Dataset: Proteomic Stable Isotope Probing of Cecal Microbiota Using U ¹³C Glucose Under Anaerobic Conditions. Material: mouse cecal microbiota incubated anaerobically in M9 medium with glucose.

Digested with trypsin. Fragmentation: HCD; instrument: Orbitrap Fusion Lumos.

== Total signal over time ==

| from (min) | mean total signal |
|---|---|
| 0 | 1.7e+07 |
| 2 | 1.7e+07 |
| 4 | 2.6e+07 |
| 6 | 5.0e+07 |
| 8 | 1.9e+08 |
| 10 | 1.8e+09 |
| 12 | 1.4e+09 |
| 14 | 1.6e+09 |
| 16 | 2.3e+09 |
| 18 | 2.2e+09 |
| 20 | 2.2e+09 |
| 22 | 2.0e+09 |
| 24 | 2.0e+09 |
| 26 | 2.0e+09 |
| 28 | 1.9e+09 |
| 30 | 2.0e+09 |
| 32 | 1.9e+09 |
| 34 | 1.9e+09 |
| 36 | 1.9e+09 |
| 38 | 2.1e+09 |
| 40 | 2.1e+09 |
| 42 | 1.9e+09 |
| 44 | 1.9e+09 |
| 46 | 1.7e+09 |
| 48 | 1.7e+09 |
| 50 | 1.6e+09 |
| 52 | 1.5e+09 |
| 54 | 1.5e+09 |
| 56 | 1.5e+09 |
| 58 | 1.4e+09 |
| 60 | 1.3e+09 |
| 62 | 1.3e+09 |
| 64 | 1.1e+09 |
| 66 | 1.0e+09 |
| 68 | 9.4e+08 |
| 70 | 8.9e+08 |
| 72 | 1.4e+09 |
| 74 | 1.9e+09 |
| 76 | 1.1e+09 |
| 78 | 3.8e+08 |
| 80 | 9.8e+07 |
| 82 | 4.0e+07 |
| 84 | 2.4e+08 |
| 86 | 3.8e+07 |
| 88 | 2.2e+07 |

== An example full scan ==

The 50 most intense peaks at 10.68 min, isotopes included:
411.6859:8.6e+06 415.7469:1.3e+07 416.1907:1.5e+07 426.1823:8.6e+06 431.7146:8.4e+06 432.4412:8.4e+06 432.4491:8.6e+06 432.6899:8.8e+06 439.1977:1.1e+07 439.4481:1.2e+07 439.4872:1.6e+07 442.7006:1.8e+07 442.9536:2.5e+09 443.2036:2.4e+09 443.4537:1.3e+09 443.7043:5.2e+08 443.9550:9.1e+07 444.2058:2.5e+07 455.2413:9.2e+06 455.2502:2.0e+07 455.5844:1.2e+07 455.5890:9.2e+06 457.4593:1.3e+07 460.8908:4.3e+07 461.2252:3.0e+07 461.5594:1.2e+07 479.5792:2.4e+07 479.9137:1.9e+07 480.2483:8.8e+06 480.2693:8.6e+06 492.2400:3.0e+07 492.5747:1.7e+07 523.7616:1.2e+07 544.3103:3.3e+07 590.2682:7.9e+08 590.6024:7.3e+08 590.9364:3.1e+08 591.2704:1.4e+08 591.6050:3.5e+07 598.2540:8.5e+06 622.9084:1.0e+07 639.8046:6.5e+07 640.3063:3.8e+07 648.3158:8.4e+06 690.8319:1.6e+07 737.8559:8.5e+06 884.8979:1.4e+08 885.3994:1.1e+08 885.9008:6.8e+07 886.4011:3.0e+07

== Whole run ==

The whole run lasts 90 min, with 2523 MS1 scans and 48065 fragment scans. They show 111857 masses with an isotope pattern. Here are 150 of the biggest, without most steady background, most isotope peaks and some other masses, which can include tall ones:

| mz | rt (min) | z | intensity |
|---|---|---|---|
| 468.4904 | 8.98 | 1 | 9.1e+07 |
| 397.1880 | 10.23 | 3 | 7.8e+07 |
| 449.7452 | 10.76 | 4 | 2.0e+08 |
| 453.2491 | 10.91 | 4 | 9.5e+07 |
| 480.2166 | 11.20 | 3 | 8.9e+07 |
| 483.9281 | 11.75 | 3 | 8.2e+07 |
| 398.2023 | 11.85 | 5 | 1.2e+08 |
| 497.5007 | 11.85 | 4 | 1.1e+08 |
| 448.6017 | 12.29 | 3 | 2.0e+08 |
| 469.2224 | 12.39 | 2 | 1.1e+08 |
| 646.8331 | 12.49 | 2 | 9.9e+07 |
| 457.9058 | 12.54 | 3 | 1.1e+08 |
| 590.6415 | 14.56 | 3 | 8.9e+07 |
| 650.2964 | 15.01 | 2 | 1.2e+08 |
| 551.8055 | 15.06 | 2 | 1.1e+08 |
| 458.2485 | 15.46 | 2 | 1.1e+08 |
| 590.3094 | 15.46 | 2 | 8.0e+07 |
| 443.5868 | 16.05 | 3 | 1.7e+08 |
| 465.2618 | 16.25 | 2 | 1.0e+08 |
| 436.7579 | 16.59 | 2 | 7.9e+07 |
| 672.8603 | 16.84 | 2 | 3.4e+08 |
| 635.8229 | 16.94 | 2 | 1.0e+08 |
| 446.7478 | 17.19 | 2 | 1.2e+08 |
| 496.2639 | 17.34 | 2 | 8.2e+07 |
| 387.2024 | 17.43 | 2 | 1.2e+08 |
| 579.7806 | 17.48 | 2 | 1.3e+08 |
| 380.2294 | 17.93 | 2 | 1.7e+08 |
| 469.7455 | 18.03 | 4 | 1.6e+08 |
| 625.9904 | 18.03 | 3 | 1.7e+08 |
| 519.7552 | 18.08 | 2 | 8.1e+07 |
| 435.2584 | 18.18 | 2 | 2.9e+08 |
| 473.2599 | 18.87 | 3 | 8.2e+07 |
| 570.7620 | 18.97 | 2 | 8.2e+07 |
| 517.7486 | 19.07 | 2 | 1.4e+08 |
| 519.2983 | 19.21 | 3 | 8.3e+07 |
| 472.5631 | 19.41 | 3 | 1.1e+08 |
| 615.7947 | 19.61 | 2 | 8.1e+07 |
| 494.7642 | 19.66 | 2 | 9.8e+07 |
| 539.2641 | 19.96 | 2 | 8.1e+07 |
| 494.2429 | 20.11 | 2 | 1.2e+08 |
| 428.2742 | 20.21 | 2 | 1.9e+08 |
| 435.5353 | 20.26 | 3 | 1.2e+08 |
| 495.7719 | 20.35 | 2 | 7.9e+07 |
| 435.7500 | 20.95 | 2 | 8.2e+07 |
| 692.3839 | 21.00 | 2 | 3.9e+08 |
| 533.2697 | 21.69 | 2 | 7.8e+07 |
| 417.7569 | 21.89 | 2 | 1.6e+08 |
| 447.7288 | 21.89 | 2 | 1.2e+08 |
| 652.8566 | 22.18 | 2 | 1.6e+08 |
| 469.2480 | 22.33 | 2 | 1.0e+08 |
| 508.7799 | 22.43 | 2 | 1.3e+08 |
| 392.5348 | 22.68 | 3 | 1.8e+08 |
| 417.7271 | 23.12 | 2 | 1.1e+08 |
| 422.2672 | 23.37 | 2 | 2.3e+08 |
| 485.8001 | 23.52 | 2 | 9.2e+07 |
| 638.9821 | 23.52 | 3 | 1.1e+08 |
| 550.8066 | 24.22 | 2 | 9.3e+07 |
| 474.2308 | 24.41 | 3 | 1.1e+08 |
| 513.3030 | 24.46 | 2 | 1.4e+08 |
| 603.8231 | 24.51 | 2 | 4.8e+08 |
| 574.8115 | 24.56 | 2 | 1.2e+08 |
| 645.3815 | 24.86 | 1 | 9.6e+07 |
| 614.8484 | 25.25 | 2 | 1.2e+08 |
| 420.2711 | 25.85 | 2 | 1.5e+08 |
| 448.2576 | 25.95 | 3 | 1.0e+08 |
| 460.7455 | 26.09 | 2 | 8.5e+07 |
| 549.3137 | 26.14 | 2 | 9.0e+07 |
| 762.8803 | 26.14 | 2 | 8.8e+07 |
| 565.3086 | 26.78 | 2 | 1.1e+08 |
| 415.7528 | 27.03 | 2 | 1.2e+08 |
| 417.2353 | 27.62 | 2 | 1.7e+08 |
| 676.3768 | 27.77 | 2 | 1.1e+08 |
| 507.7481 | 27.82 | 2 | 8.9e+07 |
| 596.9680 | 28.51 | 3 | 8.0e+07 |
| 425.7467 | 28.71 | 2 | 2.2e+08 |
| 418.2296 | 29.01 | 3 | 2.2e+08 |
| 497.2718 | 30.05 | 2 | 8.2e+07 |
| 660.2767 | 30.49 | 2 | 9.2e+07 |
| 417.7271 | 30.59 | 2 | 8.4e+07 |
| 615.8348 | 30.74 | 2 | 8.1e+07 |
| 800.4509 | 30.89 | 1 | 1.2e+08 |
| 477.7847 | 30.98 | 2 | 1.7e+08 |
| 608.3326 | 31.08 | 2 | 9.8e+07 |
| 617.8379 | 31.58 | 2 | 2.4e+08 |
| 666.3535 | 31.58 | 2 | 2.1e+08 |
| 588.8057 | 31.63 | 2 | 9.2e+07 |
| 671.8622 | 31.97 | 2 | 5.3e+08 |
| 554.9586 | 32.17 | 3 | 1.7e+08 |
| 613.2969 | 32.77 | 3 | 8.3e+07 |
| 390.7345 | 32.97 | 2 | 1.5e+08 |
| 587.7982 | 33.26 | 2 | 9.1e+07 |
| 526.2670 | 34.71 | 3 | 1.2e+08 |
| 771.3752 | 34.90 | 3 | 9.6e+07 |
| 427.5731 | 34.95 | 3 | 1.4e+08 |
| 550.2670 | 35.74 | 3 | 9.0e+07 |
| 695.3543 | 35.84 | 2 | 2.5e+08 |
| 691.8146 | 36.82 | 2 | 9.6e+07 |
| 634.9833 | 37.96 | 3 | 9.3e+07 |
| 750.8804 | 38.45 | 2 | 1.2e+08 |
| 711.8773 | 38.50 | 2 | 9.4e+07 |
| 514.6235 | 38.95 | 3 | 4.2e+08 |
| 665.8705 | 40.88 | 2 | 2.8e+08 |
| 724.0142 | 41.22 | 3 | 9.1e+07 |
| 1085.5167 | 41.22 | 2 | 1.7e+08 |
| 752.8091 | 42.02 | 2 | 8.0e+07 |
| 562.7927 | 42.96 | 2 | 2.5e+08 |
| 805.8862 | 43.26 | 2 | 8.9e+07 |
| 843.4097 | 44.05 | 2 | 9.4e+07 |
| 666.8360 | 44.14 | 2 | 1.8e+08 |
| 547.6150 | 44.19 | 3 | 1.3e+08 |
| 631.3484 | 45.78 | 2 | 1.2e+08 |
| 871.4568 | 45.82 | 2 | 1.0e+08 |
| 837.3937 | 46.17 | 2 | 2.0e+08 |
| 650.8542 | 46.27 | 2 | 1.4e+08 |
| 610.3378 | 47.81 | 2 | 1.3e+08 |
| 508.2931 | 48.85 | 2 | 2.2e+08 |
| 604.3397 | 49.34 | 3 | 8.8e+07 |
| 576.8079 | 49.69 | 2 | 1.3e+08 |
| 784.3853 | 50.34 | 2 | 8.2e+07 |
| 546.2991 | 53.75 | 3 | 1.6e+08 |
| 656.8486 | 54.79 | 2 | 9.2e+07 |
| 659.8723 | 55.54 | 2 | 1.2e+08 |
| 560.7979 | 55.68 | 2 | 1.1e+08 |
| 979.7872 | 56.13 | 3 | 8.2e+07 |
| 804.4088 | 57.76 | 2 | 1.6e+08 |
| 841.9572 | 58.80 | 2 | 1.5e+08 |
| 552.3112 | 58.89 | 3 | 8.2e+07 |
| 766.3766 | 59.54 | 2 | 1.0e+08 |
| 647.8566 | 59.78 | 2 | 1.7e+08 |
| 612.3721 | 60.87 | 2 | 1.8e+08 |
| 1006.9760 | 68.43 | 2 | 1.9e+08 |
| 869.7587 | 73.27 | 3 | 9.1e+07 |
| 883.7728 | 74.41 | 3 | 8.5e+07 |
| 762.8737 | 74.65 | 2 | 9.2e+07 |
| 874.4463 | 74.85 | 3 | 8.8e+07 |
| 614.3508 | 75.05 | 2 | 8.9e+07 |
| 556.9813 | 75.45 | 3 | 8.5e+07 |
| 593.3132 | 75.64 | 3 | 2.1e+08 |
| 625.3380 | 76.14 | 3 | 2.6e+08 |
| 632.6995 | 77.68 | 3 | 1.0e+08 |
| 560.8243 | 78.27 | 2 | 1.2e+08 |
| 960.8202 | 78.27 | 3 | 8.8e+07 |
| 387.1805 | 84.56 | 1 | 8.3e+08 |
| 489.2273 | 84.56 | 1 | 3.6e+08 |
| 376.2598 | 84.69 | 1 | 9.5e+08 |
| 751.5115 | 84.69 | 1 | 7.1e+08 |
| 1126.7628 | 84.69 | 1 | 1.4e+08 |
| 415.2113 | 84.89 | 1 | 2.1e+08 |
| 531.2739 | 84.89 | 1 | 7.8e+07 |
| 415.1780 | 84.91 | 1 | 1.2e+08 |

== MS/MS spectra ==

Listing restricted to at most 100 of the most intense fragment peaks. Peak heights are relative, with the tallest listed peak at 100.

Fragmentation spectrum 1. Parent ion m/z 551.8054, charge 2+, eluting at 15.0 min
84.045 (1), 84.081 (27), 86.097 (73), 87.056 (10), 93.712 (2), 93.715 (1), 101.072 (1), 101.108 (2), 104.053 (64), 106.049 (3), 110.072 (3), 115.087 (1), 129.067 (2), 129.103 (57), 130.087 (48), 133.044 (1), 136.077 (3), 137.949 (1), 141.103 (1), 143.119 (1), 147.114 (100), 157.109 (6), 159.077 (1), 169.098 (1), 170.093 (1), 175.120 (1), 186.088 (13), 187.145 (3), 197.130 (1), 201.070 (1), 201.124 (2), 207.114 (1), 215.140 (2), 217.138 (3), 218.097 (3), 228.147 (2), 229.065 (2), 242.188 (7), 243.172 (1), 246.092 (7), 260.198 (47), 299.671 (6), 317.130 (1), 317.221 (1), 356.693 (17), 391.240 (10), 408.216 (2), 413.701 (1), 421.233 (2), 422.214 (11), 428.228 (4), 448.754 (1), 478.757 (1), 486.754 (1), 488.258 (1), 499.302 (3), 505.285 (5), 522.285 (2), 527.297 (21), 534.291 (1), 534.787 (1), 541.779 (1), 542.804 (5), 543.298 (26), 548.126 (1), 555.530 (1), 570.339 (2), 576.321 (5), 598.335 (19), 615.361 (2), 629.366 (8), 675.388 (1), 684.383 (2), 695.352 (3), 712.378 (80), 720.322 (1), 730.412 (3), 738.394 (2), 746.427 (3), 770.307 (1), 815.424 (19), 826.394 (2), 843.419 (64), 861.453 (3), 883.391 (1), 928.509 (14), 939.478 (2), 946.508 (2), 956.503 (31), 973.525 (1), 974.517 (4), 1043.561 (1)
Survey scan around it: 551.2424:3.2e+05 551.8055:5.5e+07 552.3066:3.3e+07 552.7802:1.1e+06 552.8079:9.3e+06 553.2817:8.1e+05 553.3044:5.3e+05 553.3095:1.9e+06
Ion assignments: immonium E-18 84.045 | immonium K-17 84.081 | immonium L/I 86.097 | immonium N 87.056 | immonium K 101.108 | immonium M 104.053 | y1-18 129.103 | y1-17 130.087 | y1 147.114 | int(AN) 186.088 | int(NM-28) 218.097 | b2 228.147 | y2-18 242.188 | y2-17 243.172 | int(NM) 246.092 | y2 260.198 | b6(2+) 299.671 | int(ANM) 317.130 | b7(2+) 356.693 | y3 391.240 | b8-17(2+) 413.701 | b8(2+) 422.214 | b4 428.228 | b9(2+) 478.757 | y4-17 488.258 | a5 499.302 | y4 505.285 | b5 527.297 | precursor-18(2+) 542.804 | precursor-17(2+) 543.298 | a6 570.339 | y5 576.321 | b6 598.335 | y6 675.388 | a7 684.383 | b7-17 695.352 | b7 712.378 | y7 746.427 | a8 815.424 | b8-17 826.394 | b8 843.419 | a9 928.509 | b9-17 939.478 | y9 946.508 | b9 956.503
Candidate peptides:
- RAEAVANMLK (99%)

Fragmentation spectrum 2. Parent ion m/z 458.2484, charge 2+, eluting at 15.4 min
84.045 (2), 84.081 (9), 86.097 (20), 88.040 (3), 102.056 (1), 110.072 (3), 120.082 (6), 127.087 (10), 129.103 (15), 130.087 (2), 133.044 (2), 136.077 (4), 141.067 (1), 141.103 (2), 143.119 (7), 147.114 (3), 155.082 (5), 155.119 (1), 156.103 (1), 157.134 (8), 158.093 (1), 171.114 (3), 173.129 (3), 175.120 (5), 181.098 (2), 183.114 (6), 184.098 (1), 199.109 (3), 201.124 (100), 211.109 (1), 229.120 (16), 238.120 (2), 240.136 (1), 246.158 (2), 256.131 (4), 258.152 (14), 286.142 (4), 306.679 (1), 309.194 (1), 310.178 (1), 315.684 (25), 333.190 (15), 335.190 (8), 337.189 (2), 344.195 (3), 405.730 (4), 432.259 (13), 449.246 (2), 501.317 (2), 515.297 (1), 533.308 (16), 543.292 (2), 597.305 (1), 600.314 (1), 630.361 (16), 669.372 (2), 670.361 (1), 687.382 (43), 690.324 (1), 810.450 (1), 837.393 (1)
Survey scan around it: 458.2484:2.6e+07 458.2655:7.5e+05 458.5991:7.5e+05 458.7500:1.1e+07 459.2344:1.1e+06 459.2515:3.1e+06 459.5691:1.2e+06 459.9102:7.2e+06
Ion assignments: immonium L/I 86.097 | a1 88.040 | int(GP-28) 127.087 | int(LG-28) 143.119 | int(GP) 155.082 | y1-17 158.093 | int(LG) 171.114 | y1 175.120 | int(PT-18) 181.098 | int(PT) 199.109 | a2 201.124 | b2-18 211.109 | b2 229.120 | int(GPT-18) 238.120 | y2 246.158 | int(GPT) 256.131 | y5-18(2+) 258.152 | b3 286.142 | y6-18(2+) 306.679 | y6(2+) 315.684 | y3 333.190 | y7-18(2+) 335.190 | y7(2+) 344.195 | y4 432.259 | precursor-18(2+) 449.246 | y5-18 515.297 | y5 533.308 | y6 630.361 | y7-18 669.372 | y7-17 670.361 | y7 687.382
Candidate peptides:
- DLGPTVSAR (99%)

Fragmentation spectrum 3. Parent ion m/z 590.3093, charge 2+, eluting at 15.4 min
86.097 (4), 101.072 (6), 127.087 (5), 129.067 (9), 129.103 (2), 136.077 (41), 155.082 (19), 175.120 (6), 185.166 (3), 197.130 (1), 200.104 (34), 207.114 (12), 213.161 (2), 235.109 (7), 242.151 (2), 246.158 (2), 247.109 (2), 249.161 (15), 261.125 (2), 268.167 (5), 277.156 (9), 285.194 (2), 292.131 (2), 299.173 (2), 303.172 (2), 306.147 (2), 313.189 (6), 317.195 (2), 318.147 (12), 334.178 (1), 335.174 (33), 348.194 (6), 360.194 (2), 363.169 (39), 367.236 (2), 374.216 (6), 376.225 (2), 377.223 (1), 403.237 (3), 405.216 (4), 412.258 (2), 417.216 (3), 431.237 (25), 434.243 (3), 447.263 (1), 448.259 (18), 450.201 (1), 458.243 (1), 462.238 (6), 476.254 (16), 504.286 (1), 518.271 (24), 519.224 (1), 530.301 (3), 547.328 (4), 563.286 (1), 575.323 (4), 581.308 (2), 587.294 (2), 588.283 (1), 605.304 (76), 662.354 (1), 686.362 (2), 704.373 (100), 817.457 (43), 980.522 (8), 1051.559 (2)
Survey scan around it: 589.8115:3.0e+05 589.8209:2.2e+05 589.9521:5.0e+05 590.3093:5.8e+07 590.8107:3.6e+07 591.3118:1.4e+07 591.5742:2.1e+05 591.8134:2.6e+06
Ion assignments: immonium L/I 86.097 | a2 101.072 | b2 129.067 | immonium Y 136.077 | y1 175.120 | int(IV-28) 185.166 | b3 200.104 | int(AY-28) 207.114 | int(IV) 213.161 | int(AY) 235.109 | y2 246.158 | int(YI-28) 249.161 | int(YI) 277.156 | int(AAY) 306.147 | y3 317.195 | a4 335.174 | int(AYI) 348.194 | b4 363.169 | y4 374.216 | int(YIV) 376.225 | y5 431.237 | int(AYIV) 447.263 | a5 448.259 | b5-18 458.243 | b5 476.254 | y6 518.271 | a6 547.328 | b6 575.323 | precursor-18(2+) 581.308 | y7-18 587.294 | y7-17 588.283 | y7 605.304 | b7 662.354 | y8-18 686.362 | y8 704.373 | y9 817.457 | y10 980.522 | y11 1051.559
Candidate peptides:
- GAAYIVSSGGAAR (99%)

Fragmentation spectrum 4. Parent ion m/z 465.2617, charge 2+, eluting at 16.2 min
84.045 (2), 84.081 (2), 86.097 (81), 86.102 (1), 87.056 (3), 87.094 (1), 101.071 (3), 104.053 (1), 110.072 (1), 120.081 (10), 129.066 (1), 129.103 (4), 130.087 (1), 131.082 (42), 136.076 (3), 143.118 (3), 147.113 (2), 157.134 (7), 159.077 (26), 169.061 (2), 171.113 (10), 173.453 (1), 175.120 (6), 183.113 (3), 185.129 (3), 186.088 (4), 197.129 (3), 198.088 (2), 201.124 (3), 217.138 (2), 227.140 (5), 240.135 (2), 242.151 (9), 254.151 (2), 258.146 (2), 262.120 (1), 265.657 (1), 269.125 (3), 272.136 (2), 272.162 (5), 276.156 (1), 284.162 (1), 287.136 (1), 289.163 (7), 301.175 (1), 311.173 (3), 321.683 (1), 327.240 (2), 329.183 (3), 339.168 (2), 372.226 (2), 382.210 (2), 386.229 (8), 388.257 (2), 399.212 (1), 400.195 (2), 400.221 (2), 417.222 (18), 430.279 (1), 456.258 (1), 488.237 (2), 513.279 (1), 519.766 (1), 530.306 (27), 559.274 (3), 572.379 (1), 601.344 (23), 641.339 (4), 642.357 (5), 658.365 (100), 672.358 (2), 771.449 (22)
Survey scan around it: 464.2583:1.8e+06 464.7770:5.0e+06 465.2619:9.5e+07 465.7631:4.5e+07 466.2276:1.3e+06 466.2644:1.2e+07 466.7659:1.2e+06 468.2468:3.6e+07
Ion assignments: immonium Q-17 84.045 | immonium L/I 86.097 | immonium N 87.056 | immonium Q 101.071 | int(GA) 129.066 | a2 131.082 | int(LG-28) 143.118 | int(AL-28) 157.134 | b2 159.077 | int(LG) 171.113 | y1 175.120 | int(AL) 185.129 | int(IQ) 242.151 | b3-18 254.151 | y4(2+) 265.657 | y2-17 272.136 | b3 272.162 | y2 289.163 | y5(2+) 301.175 | b4-18 311.173 | b4 329.183 | a5 372.226 | b5-18 382.210 | y7(2+) 386.229 | y3-18 399.212 | y3-17 400.195 | b5 400.221 | y3 417.222 | precursor-18(2+) 456.258 | y4-17 513.279 | y4 530.306 | y5 601.344 | y6-17 641.339 | y6 658.365 | y7 771.449
Candidate peptides:
- SALGAIQNR (99%)

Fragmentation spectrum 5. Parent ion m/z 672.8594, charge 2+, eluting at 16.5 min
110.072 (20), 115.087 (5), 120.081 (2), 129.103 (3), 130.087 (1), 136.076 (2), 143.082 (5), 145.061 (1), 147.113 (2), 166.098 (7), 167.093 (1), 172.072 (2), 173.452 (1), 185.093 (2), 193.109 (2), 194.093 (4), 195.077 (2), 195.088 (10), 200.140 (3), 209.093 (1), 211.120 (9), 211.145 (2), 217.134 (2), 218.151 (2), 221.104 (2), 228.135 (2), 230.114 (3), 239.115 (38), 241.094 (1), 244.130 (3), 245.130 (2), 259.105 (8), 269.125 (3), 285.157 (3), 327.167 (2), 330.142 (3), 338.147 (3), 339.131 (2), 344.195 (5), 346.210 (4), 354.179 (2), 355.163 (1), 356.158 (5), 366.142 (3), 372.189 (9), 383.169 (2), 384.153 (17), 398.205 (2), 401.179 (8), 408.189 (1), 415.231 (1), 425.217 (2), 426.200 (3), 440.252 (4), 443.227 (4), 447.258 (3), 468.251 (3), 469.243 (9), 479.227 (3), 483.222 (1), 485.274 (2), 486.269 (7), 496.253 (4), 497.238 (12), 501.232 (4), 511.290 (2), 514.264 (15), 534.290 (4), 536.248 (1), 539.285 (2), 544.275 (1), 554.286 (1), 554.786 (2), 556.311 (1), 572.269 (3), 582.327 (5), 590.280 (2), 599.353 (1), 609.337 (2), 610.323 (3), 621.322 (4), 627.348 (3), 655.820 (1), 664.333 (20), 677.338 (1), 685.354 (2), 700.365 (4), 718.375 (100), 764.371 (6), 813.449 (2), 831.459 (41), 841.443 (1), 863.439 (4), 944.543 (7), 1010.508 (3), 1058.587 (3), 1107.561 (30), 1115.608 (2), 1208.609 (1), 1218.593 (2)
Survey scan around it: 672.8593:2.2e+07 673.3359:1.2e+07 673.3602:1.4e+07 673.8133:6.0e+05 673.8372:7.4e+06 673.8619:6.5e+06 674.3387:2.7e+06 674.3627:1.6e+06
Ion assignments: a2 115.087 | y1-18 129.103 | y1-17 130.087 | b2 143.082 | int(SG) 145.061 | y1 147.113 | int(GN) 172.072 | int(PS) 185.093 | y2-18 200.140 | int(IP) 211.145 | y2 218.151 | int(NI) 228.135 | b3 230.114 | int(SGN-18) 241.094 | int(SGN) 259.105 | b4-18 269.125 | int(GNI) 285.157 | int(ASGN) 330.142 | y4 346.210 | int(SGNI) 372.189 | b5-18 383.169 | b5-17 384.153 | b5 401.179 | y5 447.258 | a6 486.269 | b6-18 496.253 | b6-17 497.238 | int(PSSTGA) 501.232 | b6 514.264 | y6 534.290 | a7 599.353 | b7-18 609.337 | b7-17 610.323 | y7 621.322 | b7 627.348 | y8-18 700.365 | y8 718.375 | y9-18 813.449 | y9 831.459 | y10 944.543 | y11 1058.587 | y12 1115.608
Candidate peptides:
- AASGNIIPSSTGAAK (99%)

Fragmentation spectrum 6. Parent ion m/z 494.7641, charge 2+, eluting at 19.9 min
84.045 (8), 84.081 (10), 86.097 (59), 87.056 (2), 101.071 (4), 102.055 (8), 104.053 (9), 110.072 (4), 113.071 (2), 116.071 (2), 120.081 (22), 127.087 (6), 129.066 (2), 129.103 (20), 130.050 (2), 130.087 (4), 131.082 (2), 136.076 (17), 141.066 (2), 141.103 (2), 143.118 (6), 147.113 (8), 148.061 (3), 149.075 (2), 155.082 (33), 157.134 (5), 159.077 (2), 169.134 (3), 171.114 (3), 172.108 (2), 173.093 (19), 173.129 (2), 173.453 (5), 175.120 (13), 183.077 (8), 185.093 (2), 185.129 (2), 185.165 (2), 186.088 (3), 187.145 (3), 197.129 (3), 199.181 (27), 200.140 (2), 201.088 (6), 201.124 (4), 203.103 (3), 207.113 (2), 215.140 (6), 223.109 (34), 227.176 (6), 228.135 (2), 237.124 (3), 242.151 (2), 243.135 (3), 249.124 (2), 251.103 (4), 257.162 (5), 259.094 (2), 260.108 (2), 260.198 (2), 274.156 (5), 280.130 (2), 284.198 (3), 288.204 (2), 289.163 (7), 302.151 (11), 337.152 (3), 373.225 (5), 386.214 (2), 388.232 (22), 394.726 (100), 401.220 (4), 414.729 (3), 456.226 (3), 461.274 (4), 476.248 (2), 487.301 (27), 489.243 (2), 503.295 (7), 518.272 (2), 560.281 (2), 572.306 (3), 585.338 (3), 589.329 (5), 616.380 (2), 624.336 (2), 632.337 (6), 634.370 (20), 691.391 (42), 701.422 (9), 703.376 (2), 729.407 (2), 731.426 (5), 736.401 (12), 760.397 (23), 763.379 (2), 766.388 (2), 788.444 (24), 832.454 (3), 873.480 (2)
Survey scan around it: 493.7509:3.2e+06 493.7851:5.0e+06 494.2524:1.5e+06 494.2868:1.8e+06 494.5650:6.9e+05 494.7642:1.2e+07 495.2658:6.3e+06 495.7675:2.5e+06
Ion assignments: immonium E-18 84.045 | immonium N 87.056 | a1 102.055 | immonium F 120.081 | a2 173.093 | y1 175.120 | b2-18 183.077 | b2 201.088 | b3-18 280.130 | y2 289.163 | int(PGF) 302.151 | b4-18 337.152 | y7-17(2+) 386.214 | y3 388.232 | y7(2+) 394.726 | int(PGFV) 401.220 | y4 487.301 | y5 634.370 | y6 691.391 | y7 788.444
Candidate peptides:
- EAPGFVVNR (99%)

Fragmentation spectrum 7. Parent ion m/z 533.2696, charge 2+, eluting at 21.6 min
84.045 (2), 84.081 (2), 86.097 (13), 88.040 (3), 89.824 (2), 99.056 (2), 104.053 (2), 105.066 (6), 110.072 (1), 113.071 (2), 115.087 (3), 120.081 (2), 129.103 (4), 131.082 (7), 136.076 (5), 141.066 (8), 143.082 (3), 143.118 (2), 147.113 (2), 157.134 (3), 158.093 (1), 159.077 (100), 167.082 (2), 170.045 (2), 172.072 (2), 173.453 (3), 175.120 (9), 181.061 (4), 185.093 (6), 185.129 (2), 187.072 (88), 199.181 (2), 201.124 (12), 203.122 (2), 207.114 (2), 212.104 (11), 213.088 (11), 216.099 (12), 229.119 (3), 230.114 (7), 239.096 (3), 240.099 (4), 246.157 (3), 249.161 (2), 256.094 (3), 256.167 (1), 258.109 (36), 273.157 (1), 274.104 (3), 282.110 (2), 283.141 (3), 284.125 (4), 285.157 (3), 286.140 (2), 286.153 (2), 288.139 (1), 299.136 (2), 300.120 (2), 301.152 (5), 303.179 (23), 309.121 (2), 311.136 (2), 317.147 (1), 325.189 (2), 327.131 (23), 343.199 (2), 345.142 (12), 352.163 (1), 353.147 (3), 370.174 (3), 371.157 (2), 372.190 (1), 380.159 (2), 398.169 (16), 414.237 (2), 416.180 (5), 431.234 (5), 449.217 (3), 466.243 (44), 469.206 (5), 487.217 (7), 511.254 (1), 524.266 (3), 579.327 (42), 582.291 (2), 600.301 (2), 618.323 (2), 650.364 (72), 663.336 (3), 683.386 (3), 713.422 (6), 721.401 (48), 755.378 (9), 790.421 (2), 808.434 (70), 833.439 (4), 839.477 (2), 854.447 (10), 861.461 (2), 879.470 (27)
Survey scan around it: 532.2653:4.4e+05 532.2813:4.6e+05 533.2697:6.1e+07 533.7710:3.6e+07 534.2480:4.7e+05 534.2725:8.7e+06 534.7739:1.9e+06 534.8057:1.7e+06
Ion assignments: immonium L/I 86.097 | a1 88.040 | int(AA-28) 115.087 | immonium Y 136.076 | int(AA) 143.082 | int(AL-28) 157.134 | y1-17 158.093 | a2 159.077 | y1 175.120 | int(AL) 185.129 | b2 187.072 | a3 230.114 | b3-18 240.099 | y2 246.157 | int(AAL) 256.167 | b3 258.109 | y3-17 286.153 | int(AASA) 301.152 | y3 303.179 | a4 317.147 | b4-18 327.131 | int(SAAL) 343.199 | b4 345.142 | b5-18 398.169 | b5 416.180 | y9-18(2+) 431.234 | y4-17 449.217 | y4 466.243 | b6-18 469.206 | b6 487.217 | precursor-18(2+) 524.266 | y5 579.327 | b7-18 582.291 | b7 600.301 | y6 650.364 | y7 721.401 | y8-18 790.421 | y8 808.434 | y9-18 861.461 | y9 879.470
Candidate peptides:
- DAASAALYGAR (99%)

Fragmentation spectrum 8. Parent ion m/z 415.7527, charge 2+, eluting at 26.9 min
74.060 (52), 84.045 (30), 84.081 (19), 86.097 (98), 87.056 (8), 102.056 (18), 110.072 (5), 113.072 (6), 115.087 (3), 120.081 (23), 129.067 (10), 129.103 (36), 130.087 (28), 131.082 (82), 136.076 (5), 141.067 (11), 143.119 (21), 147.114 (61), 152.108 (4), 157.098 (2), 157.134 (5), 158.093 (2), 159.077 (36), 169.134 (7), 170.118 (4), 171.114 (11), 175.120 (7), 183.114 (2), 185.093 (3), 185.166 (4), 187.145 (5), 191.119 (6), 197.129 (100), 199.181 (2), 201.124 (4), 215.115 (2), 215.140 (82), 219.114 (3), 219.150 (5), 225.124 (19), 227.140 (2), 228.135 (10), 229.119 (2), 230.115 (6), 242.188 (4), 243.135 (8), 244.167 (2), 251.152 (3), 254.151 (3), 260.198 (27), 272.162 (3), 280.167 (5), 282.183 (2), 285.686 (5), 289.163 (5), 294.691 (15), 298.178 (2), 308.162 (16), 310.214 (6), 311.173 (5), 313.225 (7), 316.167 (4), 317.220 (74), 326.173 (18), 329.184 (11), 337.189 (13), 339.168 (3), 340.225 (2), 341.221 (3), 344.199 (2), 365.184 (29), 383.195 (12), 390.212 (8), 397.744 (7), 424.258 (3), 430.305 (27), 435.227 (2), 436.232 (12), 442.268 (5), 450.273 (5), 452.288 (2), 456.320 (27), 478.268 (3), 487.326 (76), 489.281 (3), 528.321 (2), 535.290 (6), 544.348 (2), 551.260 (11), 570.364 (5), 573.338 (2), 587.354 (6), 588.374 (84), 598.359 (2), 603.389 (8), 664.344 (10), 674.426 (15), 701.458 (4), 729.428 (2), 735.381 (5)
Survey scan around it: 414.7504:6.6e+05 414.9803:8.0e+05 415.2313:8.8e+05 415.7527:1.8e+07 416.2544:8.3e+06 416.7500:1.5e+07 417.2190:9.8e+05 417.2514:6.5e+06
Ion assignments: immonium T 74.060 | immonium E-18 84.045 | immonium K-17 84.081 | immonium L/I 86.097 | a1 102.056 | y1-18 129.103 | y1-17 130.087 | int(GL-28) 143.119 | y1 147.114 | int(GL) 171.114 | a2 215.140 | b2-18 225.124 | int(GLG) 228.135 | y2-18 242.188 | b2 243.135 | y5(2+) 244.167 | int(LTG-18) 254.151 | y2 260.198 | int(LTG) 272.162 | y6-18(2+) 285.686 | y6(2+) 294.691 | y3 317.220 | b3-18 326.173 | int(TGLG) 329.184 | int(GLGL) 341.221 | b4-18 383.195 | y4 430.305 | y5 487.326 | y6-18 570.364 | y6 588.374 | y7 701.458
Candidate peptides:
- ELTGLGLK (75%)
- EITGLGLK (25%)
Another precursor seems to contribute: SAAFPVIK, 2+, precursor 416.75. Ions: b2 159.077 | b3 230.115 | y4 456.320 | y5 603.389 | y6 674.426

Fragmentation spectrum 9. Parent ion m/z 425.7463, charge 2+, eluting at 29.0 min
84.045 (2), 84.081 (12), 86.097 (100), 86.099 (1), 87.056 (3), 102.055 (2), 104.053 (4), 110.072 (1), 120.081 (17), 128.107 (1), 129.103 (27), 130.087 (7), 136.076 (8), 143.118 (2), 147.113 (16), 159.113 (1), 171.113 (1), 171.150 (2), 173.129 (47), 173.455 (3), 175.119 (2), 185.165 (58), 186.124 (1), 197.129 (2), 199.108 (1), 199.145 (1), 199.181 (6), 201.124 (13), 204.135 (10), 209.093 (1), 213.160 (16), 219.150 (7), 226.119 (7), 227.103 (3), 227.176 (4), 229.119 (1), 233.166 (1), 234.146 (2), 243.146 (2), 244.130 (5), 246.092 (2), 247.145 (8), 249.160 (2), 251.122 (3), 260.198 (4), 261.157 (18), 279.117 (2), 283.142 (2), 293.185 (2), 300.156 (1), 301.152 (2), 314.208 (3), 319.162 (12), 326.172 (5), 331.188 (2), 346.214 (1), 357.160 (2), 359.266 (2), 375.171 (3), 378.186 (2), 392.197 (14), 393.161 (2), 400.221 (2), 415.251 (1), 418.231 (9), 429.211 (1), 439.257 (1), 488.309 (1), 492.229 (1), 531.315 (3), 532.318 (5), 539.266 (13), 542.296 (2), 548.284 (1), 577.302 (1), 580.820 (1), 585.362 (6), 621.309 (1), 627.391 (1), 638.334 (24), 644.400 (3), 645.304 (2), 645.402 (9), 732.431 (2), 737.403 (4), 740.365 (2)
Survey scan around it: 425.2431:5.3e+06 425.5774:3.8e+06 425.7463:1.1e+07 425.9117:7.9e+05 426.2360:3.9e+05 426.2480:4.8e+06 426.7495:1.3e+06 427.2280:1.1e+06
Ion assignments: immonium K-17 84.081 | immonium L/I 86.097 | immonium N 87.056 | immonium M 104.053 | immonium F 120.081 | y1-18 129.103 | y1-17 130.087 | y1 147.113 | int(VV-28) 171.150 | a2 185.165 | int(VV) 199.145 | b2 213.160 | int(VF-28) 219.150 | y2-18 243.146 | y2-17 244.130 | int(MN) 246.092 | int(VF) 247.145 | int(FM-28) 251.122 | y2 261.157 | int(FM) 279.117 | int(VVF) 346.214 | y3-17 375.171 | int(VFM) 378.186 | y3 392.197 | int(FMN) 393.161 | int(VFMN) 492.229 | y4 539.266 | y5-17 621.309 | y5 638.334 | y6 737.403
Candidate peptides:
- LVVFMNK (50%)
- IVVFMNK (50%)
Another precursor seems to contribute: LGNKEFPEVLK, 3+, precursor 425.24. Ions: b2 171.113 | y2 260.198 | y3 359.266 | y4 488.309 | b5 542.296 | y5 585.362 | y6 732.431

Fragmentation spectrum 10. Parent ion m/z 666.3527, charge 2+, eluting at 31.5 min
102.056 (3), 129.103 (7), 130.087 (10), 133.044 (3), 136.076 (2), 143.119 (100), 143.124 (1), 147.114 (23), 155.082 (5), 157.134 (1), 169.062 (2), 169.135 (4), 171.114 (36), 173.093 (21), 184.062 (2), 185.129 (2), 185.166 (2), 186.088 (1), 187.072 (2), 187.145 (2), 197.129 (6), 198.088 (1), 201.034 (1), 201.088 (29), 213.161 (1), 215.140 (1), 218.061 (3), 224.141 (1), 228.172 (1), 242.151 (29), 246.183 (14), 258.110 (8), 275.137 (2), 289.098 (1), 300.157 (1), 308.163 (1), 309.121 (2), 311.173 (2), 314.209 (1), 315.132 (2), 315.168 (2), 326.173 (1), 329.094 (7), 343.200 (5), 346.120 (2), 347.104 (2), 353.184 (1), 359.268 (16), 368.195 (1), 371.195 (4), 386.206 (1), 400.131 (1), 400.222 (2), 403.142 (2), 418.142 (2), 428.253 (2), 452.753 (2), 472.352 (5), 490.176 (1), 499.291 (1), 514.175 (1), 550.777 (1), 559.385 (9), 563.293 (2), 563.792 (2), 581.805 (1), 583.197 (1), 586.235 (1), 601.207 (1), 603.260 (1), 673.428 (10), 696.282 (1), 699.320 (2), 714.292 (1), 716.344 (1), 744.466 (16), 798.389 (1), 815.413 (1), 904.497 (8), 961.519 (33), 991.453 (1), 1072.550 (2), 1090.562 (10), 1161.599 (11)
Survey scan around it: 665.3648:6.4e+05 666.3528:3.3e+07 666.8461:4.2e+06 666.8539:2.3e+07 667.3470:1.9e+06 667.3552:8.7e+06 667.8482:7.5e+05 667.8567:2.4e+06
Ion assignments: immonium E 102.056 | y1-18 129.103 | y1-17 130.087 | immonium C(cam) 133.044 | a2 143.119 | y1 147.114 | int(IA-28) 157.134 | int(EG-18) 169.062 | b2 171.114 | int(AE-28) 173.093 | int(IA) 185.129 | int(LV-28) 185.166 | int(AN) 186.088 | int(EG) 187.072 | int(AE) 201.088 | int(LV) 213.161 | int(GC[+57.0215]) 218.061 | b3-18 224.141 | y2-18 228.172 | b3 242.151 | y2 246.183 | int(AEG) 258.110 | int(GC[+57.0215]A) 289.098 | int(SIL) 314.209 | int(NSI) 315.168 | int(EGC[+57.0215]-18) 329.094 | a4 343.200 | int(C[+57.0215]AN) 346.120 | int(EGC[+57.0215]) 347.104 | b4-18 353.184 | y3 359.268 | b4 371.195 | int(ANSI) 386.206 | int(GC[+57.0215]AN) 403.142 | int(AEGC[+57.0215]) 418.142 | int(NSIL) 428.253 | y8(2+) 452.753 | y4 472.352 | y5 559.385 | y6 673.428 | y7 744.466 | y8 904.497 | y9 961.519 | y10-18 1072.550 | y10 1090.562 | y11 1161.599
Candidate peptides:
- GIAEGC[+57.0215]ANSILVK (99%)

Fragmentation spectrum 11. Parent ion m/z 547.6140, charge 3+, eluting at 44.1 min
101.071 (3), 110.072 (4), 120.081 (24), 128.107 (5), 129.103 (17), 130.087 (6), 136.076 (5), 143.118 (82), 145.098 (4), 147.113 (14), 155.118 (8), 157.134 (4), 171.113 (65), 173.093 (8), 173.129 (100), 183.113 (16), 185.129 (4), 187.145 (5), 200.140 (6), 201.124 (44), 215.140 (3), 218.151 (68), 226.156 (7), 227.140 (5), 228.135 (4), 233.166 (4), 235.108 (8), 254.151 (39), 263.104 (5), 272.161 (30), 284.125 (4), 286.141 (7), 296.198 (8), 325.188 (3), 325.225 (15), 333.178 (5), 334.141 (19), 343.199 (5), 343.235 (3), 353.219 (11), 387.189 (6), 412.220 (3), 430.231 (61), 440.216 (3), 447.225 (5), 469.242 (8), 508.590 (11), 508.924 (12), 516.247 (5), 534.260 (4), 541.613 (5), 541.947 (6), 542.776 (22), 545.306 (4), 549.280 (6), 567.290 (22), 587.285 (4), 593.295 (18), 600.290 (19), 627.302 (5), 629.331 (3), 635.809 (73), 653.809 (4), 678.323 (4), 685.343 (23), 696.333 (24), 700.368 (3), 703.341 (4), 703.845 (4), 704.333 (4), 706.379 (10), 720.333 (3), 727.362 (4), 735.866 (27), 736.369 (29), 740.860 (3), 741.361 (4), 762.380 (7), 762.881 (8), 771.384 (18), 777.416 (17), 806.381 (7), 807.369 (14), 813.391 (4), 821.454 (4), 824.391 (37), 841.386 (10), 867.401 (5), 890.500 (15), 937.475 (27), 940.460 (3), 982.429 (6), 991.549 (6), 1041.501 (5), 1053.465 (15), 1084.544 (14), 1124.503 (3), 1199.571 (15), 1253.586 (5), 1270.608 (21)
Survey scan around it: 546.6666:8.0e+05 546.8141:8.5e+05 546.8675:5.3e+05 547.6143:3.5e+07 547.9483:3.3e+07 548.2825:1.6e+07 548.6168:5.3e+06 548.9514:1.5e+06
Ion assignments: immonium Q 101.071 | immonium H 110.072 | immonium F 120.081 | y1-18 129.103 | y1-17 130.087 | a2 143.118 | int(AT-28) 145.098 | y1 147.113 | b2 171.113 | int(AT) 173.093 | y2-18 200.140 | y2-17 201.124 | y2 218.151 | int(DF-28) 235.108 | b3-18 254.151 | int(DF) 263.104 | b3 272.161 | int(PDA) 284.125 | int(VAD) 286.141 | y3 333.178 | int(ADF) 334.141 | int(ATVA) 343.199 | b4-18 353.219 | int(TVAD) 387.189 | y4-18 412.220 | y4 430.231 | int(ADFL) 447.225 | y8(2+) 469.242 | y9-17(2+) 534.260 | precursor-18(3+) 541.613 | precursor-18(3+) M+1 541.947 | y9(2+) 542.776 | y5-18 549.280 | y5 567.290 | y10(2+) 600.290 | y11(2+) 635.809 | y6-18 678.323 | y12(2+) 685.343 | y6 696.333 | b13-18(2+) 703.341 | b13-18(2+) M+1 703.845 | y13(2+) 735.866 | y13(2+) M+1 736.369 | y14-18(2+) 762.380 | y14-18(2+) M+1 762.881 | y14(2+) 771.384 | y7-18 806.381 | y7-17 807.369 | y7 824.391 | y8 937.475 | y9 1084.544 | y10 1199.571 | y11-17 1253.586 | y11 1270.608
Candidate peptides:
- VATVADFLQEHPDAK (99%)

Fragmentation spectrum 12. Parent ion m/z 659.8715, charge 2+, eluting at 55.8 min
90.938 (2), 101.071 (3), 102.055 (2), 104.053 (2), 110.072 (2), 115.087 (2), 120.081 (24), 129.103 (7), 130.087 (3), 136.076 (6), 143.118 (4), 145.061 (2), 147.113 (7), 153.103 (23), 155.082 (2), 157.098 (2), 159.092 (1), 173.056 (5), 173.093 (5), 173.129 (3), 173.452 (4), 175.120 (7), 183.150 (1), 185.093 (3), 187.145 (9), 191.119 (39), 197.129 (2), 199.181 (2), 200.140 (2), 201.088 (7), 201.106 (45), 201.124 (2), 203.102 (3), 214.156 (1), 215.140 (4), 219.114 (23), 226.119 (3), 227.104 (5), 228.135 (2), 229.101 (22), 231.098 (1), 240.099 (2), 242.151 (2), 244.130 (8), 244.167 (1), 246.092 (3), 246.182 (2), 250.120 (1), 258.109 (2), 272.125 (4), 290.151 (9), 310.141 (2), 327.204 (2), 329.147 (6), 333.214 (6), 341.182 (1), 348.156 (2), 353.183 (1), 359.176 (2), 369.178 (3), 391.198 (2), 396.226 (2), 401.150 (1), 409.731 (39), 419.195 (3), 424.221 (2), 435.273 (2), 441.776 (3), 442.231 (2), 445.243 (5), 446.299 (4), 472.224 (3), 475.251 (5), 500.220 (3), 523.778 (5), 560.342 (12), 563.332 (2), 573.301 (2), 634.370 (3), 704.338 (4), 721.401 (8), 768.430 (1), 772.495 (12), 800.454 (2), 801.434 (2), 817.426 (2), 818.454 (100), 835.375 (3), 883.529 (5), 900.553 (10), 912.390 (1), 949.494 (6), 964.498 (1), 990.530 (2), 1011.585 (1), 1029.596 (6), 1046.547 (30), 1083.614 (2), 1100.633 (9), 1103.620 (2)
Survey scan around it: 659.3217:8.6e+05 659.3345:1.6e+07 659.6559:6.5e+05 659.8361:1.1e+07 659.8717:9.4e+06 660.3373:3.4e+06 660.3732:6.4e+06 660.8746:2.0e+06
Ion assignments: immonium Q 101.071 | immonium E 102.055 | immonium F 120.081 | y1-18 129.103 | y1-17 130.087 | y1 147.113 | a2 191.119 | b2 219.114 | y2 246.182 | b3 290.151 | int(LVN) 327.204 | int(AEQ) 329.147 | y3 333.214 | int(FAE) 348.156 | a4 391.198 | b4 419.195 | y8-18(2+) 441.776 | int(AEQL) 442.231 | y4 446.299 | y5 560.342 | y7 772.495 | y8-17 883.529 | y8 900.553 | y9-18 1011.585 | y9 1029.596 | y10-17 1083.614 | y10 1100.633
Candidate peptides:
- AFAEQLVNLSVK (99%)

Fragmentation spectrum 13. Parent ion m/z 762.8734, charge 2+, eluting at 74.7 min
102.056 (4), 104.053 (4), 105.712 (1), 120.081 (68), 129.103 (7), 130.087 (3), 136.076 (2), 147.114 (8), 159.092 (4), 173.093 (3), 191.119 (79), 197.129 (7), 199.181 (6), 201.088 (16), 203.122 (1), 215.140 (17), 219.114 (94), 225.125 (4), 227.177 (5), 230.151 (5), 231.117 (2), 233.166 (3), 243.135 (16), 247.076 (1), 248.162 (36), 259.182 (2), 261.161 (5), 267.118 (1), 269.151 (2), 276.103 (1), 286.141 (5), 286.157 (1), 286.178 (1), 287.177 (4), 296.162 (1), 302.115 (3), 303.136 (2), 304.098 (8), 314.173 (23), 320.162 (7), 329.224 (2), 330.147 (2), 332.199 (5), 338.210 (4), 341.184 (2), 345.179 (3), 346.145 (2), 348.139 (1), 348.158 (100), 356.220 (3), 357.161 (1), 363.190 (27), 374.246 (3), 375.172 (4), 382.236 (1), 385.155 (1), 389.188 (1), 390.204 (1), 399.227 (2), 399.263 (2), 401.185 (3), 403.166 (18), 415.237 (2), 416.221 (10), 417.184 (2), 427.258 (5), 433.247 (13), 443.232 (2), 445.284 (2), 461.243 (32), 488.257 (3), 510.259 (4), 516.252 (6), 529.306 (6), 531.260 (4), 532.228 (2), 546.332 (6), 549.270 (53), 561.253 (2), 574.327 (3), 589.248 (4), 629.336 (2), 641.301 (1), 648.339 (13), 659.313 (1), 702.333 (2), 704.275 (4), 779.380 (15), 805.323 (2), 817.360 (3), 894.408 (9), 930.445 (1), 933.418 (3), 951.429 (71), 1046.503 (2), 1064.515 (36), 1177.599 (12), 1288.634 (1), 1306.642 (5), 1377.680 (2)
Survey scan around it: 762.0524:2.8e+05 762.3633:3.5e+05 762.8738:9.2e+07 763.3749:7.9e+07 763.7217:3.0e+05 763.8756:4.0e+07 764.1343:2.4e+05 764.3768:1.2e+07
Ion assignments: immonium E 102.056 | immonium M 104.053 | immonium F 120.081 | y1-18 129.103 | y1-17 130.087 | y1 147.114 | immonium W 159.092 | int(AE-28) 173.093 | a2 191.119 | int(LL-28) 199.181 | int(AE) 201.088 | int(MV-28) 203.122 | int(EL-28) 215.140 | b2 219.114 | int(EL-18) 225.125 | int(LL) 227.177 | y2-18 230.151 | int(MV) 231.117 | int(EL) 243.135 | int(DM) 247.076 | y2 248.162 | int(LGD) 286.141 | int(VW) 286.157 | int(AEL-18) 296.162 | int(WD) 302.115 | int(GDM) 304.098 | int(AEL) 314.173 | a3 320.162 | b3-18 330.147 | int(ELL-18) 338.210 | y3-18 345.179 | int(DMV) 346.145 | b3 348.158 | int(ELL) 356.220 | y3 363.190 | int(WDT-18) 385.155 | int(LLGD) 399.227 | int(VWD) 401.185 | int(WDT) 403.166 | int(LGDM) 417.184 | int(AELL) 427.258 | a4 433.247 | b4-18 443.232 | b4 461.243 | y4-18 531.260 | int(DMVW) 532.228 | a5 546.332 | y4 549.270 | b5 574.327 | y5 648.339 | y6 779.380 | y7 894.408 | y8-18 933.418 | y8 951.429 | y9-18 1046.503 | y9 1064.515 | y10 1177.599 | y11-18 1288.634 | y11 1306.642 | y12 1377.680
Candidate peptides:
- FAELLGDMVWDTK (99%)

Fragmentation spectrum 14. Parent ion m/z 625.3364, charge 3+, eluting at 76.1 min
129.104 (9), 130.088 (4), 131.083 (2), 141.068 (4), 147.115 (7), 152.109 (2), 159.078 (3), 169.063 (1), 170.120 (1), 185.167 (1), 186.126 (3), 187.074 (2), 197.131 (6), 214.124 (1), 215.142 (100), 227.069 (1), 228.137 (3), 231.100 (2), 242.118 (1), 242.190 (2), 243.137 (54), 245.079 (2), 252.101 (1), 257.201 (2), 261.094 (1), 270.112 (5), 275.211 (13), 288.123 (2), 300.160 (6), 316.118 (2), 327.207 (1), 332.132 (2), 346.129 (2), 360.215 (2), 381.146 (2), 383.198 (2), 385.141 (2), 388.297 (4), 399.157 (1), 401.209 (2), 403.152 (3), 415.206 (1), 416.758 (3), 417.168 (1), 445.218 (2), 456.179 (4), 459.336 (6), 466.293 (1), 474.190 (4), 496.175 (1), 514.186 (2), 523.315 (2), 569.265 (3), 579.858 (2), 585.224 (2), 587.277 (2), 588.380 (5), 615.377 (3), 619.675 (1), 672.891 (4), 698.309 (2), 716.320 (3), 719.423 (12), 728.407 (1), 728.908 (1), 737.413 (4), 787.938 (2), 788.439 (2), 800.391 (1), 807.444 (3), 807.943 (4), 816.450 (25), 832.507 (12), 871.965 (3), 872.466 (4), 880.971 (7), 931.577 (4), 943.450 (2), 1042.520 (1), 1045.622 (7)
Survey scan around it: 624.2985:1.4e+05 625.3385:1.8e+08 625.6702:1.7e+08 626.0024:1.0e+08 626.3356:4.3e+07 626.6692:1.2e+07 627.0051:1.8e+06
Ion assignments: y1-18 129.104 | y1-17 130.088 | int(GT-28) 131.083 | int(GT-18) 141.068 | y1 147.115 | int(GT) 159.078 | int(EG-18) 169.063 | int(NV-28) 186.126 | int(EG) 187.074 | int(NV) 214.124 | a2 215.142 | int(ED-18) 227.069 | int(LN) 228.137 | int(TE) 231.100 | int(IK) 242.190 | b2 243.137 | int(ED) 245.079 | y2-18 257.201 | int(ME) 261.094 | int(EGT-18) 270.112 | y2 275.211 | int(EGT) 288.123 | b3 300.160 | int(EDA) 316.118 | int(LNV) 327.207 | int(MEA) 332.132 | int(TED) 346.129 | y6(2+) 360.215 | b4-18 383.198 | y3 388.297 | b4 401.209 | int(GTED) 403.152 | y7(2+) 416.758 | int(EGTE) 417.168 | int(IMEA) 445.218 | y4 459.336 | y8(2+) 466.293 | y9(2+) 523.315 | y10(2+) 579.858 | y5 588.380 | y11(2+) 615.377 | precursor-17(3+) 619.675 | y12(2+) 672.891 | b7-18 698.309 | b7 716.320 | y6 719.423 | y13-18(2+) 728.407 | y13-18(2+) M+1 728.908 | y13(2+) 737.413 | y14(2+) 787.938 | y14(2+) M+1 788.439 | y15-18(2+) 807.444 | y15-17(2+) 807.943 | y15(2+) 816.450 | y7 832.507 | y16-18(2+) 871.965 | y16-18(2+) M+1 872.466 | y16(2+) 880.971 | y8 931.577 | b9 943.450 | b10 1042.520 | y9 1045.622
Candidate peptides:
- LEGTEDALNVIMEAIKK (99%)

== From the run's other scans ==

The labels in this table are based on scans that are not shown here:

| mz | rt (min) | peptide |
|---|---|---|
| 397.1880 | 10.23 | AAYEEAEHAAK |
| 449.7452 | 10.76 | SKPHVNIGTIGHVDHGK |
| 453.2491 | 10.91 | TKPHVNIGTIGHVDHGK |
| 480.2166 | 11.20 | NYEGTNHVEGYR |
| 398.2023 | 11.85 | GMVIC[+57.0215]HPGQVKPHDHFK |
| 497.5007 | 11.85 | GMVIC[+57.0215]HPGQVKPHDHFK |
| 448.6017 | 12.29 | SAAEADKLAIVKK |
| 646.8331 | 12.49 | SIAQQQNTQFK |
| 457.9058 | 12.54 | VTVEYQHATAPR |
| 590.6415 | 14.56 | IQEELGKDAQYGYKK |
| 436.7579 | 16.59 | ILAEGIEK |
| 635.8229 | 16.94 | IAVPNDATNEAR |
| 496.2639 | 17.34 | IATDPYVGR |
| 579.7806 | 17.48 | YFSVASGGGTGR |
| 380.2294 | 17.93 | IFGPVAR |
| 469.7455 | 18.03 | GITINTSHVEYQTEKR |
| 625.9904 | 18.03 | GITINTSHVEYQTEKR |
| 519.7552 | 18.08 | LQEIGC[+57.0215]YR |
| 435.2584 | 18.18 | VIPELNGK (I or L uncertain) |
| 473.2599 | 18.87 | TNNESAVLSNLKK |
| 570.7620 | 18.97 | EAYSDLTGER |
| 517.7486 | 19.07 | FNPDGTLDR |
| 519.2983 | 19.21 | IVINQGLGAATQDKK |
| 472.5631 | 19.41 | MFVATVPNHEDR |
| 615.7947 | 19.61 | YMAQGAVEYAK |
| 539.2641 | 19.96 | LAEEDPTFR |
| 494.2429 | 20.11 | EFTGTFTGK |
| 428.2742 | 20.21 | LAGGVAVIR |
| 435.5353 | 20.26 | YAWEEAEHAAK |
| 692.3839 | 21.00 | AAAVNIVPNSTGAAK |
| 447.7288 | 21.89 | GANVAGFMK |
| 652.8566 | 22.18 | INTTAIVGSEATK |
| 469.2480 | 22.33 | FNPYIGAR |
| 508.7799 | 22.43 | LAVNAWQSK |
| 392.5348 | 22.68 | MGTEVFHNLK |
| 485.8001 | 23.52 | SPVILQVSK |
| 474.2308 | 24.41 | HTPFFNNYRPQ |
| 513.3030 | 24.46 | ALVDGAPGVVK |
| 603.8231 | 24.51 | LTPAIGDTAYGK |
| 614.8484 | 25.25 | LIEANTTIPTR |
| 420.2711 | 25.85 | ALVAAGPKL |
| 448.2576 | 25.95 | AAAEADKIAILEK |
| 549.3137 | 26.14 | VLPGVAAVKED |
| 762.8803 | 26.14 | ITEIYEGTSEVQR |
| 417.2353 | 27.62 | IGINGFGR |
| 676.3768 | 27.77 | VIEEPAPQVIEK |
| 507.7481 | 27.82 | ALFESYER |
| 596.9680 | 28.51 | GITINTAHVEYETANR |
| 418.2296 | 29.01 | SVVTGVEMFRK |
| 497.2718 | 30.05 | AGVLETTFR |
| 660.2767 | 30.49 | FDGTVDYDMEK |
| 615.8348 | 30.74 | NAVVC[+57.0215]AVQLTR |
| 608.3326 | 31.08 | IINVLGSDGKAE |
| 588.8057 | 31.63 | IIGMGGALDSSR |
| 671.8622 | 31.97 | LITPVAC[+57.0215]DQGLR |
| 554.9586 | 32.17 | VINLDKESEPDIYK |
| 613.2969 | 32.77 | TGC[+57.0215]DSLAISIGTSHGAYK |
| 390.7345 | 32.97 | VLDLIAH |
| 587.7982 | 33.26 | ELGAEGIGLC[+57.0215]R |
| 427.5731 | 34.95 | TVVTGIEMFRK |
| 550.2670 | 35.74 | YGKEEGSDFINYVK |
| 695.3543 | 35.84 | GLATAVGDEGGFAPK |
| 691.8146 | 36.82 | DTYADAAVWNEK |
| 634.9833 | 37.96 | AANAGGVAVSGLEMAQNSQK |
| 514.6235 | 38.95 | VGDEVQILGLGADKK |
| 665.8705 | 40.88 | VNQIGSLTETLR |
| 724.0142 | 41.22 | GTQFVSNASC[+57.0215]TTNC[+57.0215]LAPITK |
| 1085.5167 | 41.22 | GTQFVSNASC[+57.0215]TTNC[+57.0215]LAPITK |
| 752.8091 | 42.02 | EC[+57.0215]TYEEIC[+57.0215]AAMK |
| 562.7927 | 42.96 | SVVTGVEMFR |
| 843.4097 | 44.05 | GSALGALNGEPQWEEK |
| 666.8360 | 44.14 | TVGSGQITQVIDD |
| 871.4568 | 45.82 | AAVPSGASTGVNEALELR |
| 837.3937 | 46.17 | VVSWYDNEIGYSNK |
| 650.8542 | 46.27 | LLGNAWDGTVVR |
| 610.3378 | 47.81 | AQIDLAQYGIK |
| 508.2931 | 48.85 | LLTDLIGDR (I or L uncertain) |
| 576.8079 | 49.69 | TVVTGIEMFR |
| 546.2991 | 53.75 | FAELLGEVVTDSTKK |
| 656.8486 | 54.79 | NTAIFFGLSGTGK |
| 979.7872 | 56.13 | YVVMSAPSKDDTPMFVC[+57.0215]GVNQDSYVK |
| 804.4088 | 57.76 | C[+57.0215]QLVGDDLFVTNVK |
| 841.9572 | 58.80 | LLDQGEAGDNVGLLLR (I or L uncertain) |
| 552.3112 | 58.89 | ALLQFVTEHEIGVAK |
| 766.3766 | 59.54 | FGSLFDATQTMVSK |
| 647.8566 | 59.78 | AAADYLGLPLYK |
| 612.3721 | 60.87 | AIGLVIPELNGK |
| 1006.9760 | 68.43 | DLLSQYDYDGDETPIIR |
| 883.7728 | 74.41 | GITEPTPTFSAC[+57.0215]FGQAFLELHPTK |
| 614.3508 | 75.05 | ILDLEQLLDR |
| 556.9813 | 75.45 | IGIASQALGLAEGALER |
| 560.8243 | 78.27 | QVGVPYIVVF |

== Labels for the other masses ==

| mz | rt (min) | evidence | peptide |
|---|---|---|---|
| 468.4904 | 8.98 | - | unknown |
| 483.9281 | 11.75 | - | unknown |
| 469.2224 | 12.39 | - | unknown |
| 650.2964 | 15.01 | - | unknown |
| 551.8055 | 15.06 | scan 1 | RAEAVANMLK |
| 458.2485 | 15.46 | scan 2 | DLGPTVSAR |
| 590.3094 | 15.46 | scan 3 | GAAYIVSSGGAAR |
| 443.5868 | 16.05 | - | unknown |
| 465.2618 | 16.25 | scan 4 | SALGAIQNR |
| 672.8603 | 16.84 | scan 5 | AASGNIIPSSTGAAK |
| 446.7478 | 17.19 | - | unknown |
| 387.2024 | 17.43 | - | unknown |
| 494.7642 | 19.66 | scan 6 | EAPGFVVNR |
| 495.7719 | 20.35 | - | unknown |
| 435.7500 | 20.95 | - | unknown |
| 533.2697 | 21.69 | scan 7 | DAASAALYGAR |
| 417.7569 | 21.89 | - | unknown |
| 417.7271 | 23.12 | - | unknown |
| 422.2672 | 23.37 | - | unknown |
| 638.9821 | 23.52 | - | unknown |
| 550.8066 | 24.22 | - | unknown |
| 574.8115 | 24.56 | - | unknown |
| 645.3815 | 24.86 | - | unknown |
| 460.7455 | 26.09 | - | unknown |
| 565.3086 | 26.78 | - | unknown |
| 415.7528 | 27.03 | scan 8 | ELTGLGLK (I or L uncertain) |
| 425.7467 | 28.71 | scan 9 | LVVFMNK (I or L uncertain) |
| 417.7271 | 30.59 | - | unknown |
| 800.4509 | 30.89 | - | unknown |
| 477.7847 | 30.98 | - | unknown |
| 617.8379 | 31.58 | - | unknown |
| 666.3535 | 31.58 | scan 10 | GIAEGC[+57.0215]ANSILVK |
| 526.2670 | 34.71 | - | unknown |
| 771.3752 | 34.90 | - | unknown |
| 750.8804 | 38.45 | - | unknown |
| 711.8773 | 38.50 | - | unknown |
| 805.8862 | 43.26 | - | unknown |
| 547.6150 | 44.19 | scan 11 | VATVADFLQEHPDAK |
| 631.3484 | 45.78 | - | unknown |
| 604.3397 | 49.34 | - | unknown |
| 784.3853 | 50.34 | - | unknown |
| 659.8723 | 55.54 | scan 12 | AFAEQLVNLSVK |
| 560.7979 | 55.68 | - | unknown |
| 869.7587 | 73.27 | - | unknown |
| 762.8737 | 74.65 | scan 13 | FAELLGDMVWDTK |
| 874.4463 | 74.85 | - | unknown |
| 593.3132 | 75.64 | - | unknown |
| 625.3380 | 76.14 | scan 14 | LEGTEDALNVIMEAIKK |
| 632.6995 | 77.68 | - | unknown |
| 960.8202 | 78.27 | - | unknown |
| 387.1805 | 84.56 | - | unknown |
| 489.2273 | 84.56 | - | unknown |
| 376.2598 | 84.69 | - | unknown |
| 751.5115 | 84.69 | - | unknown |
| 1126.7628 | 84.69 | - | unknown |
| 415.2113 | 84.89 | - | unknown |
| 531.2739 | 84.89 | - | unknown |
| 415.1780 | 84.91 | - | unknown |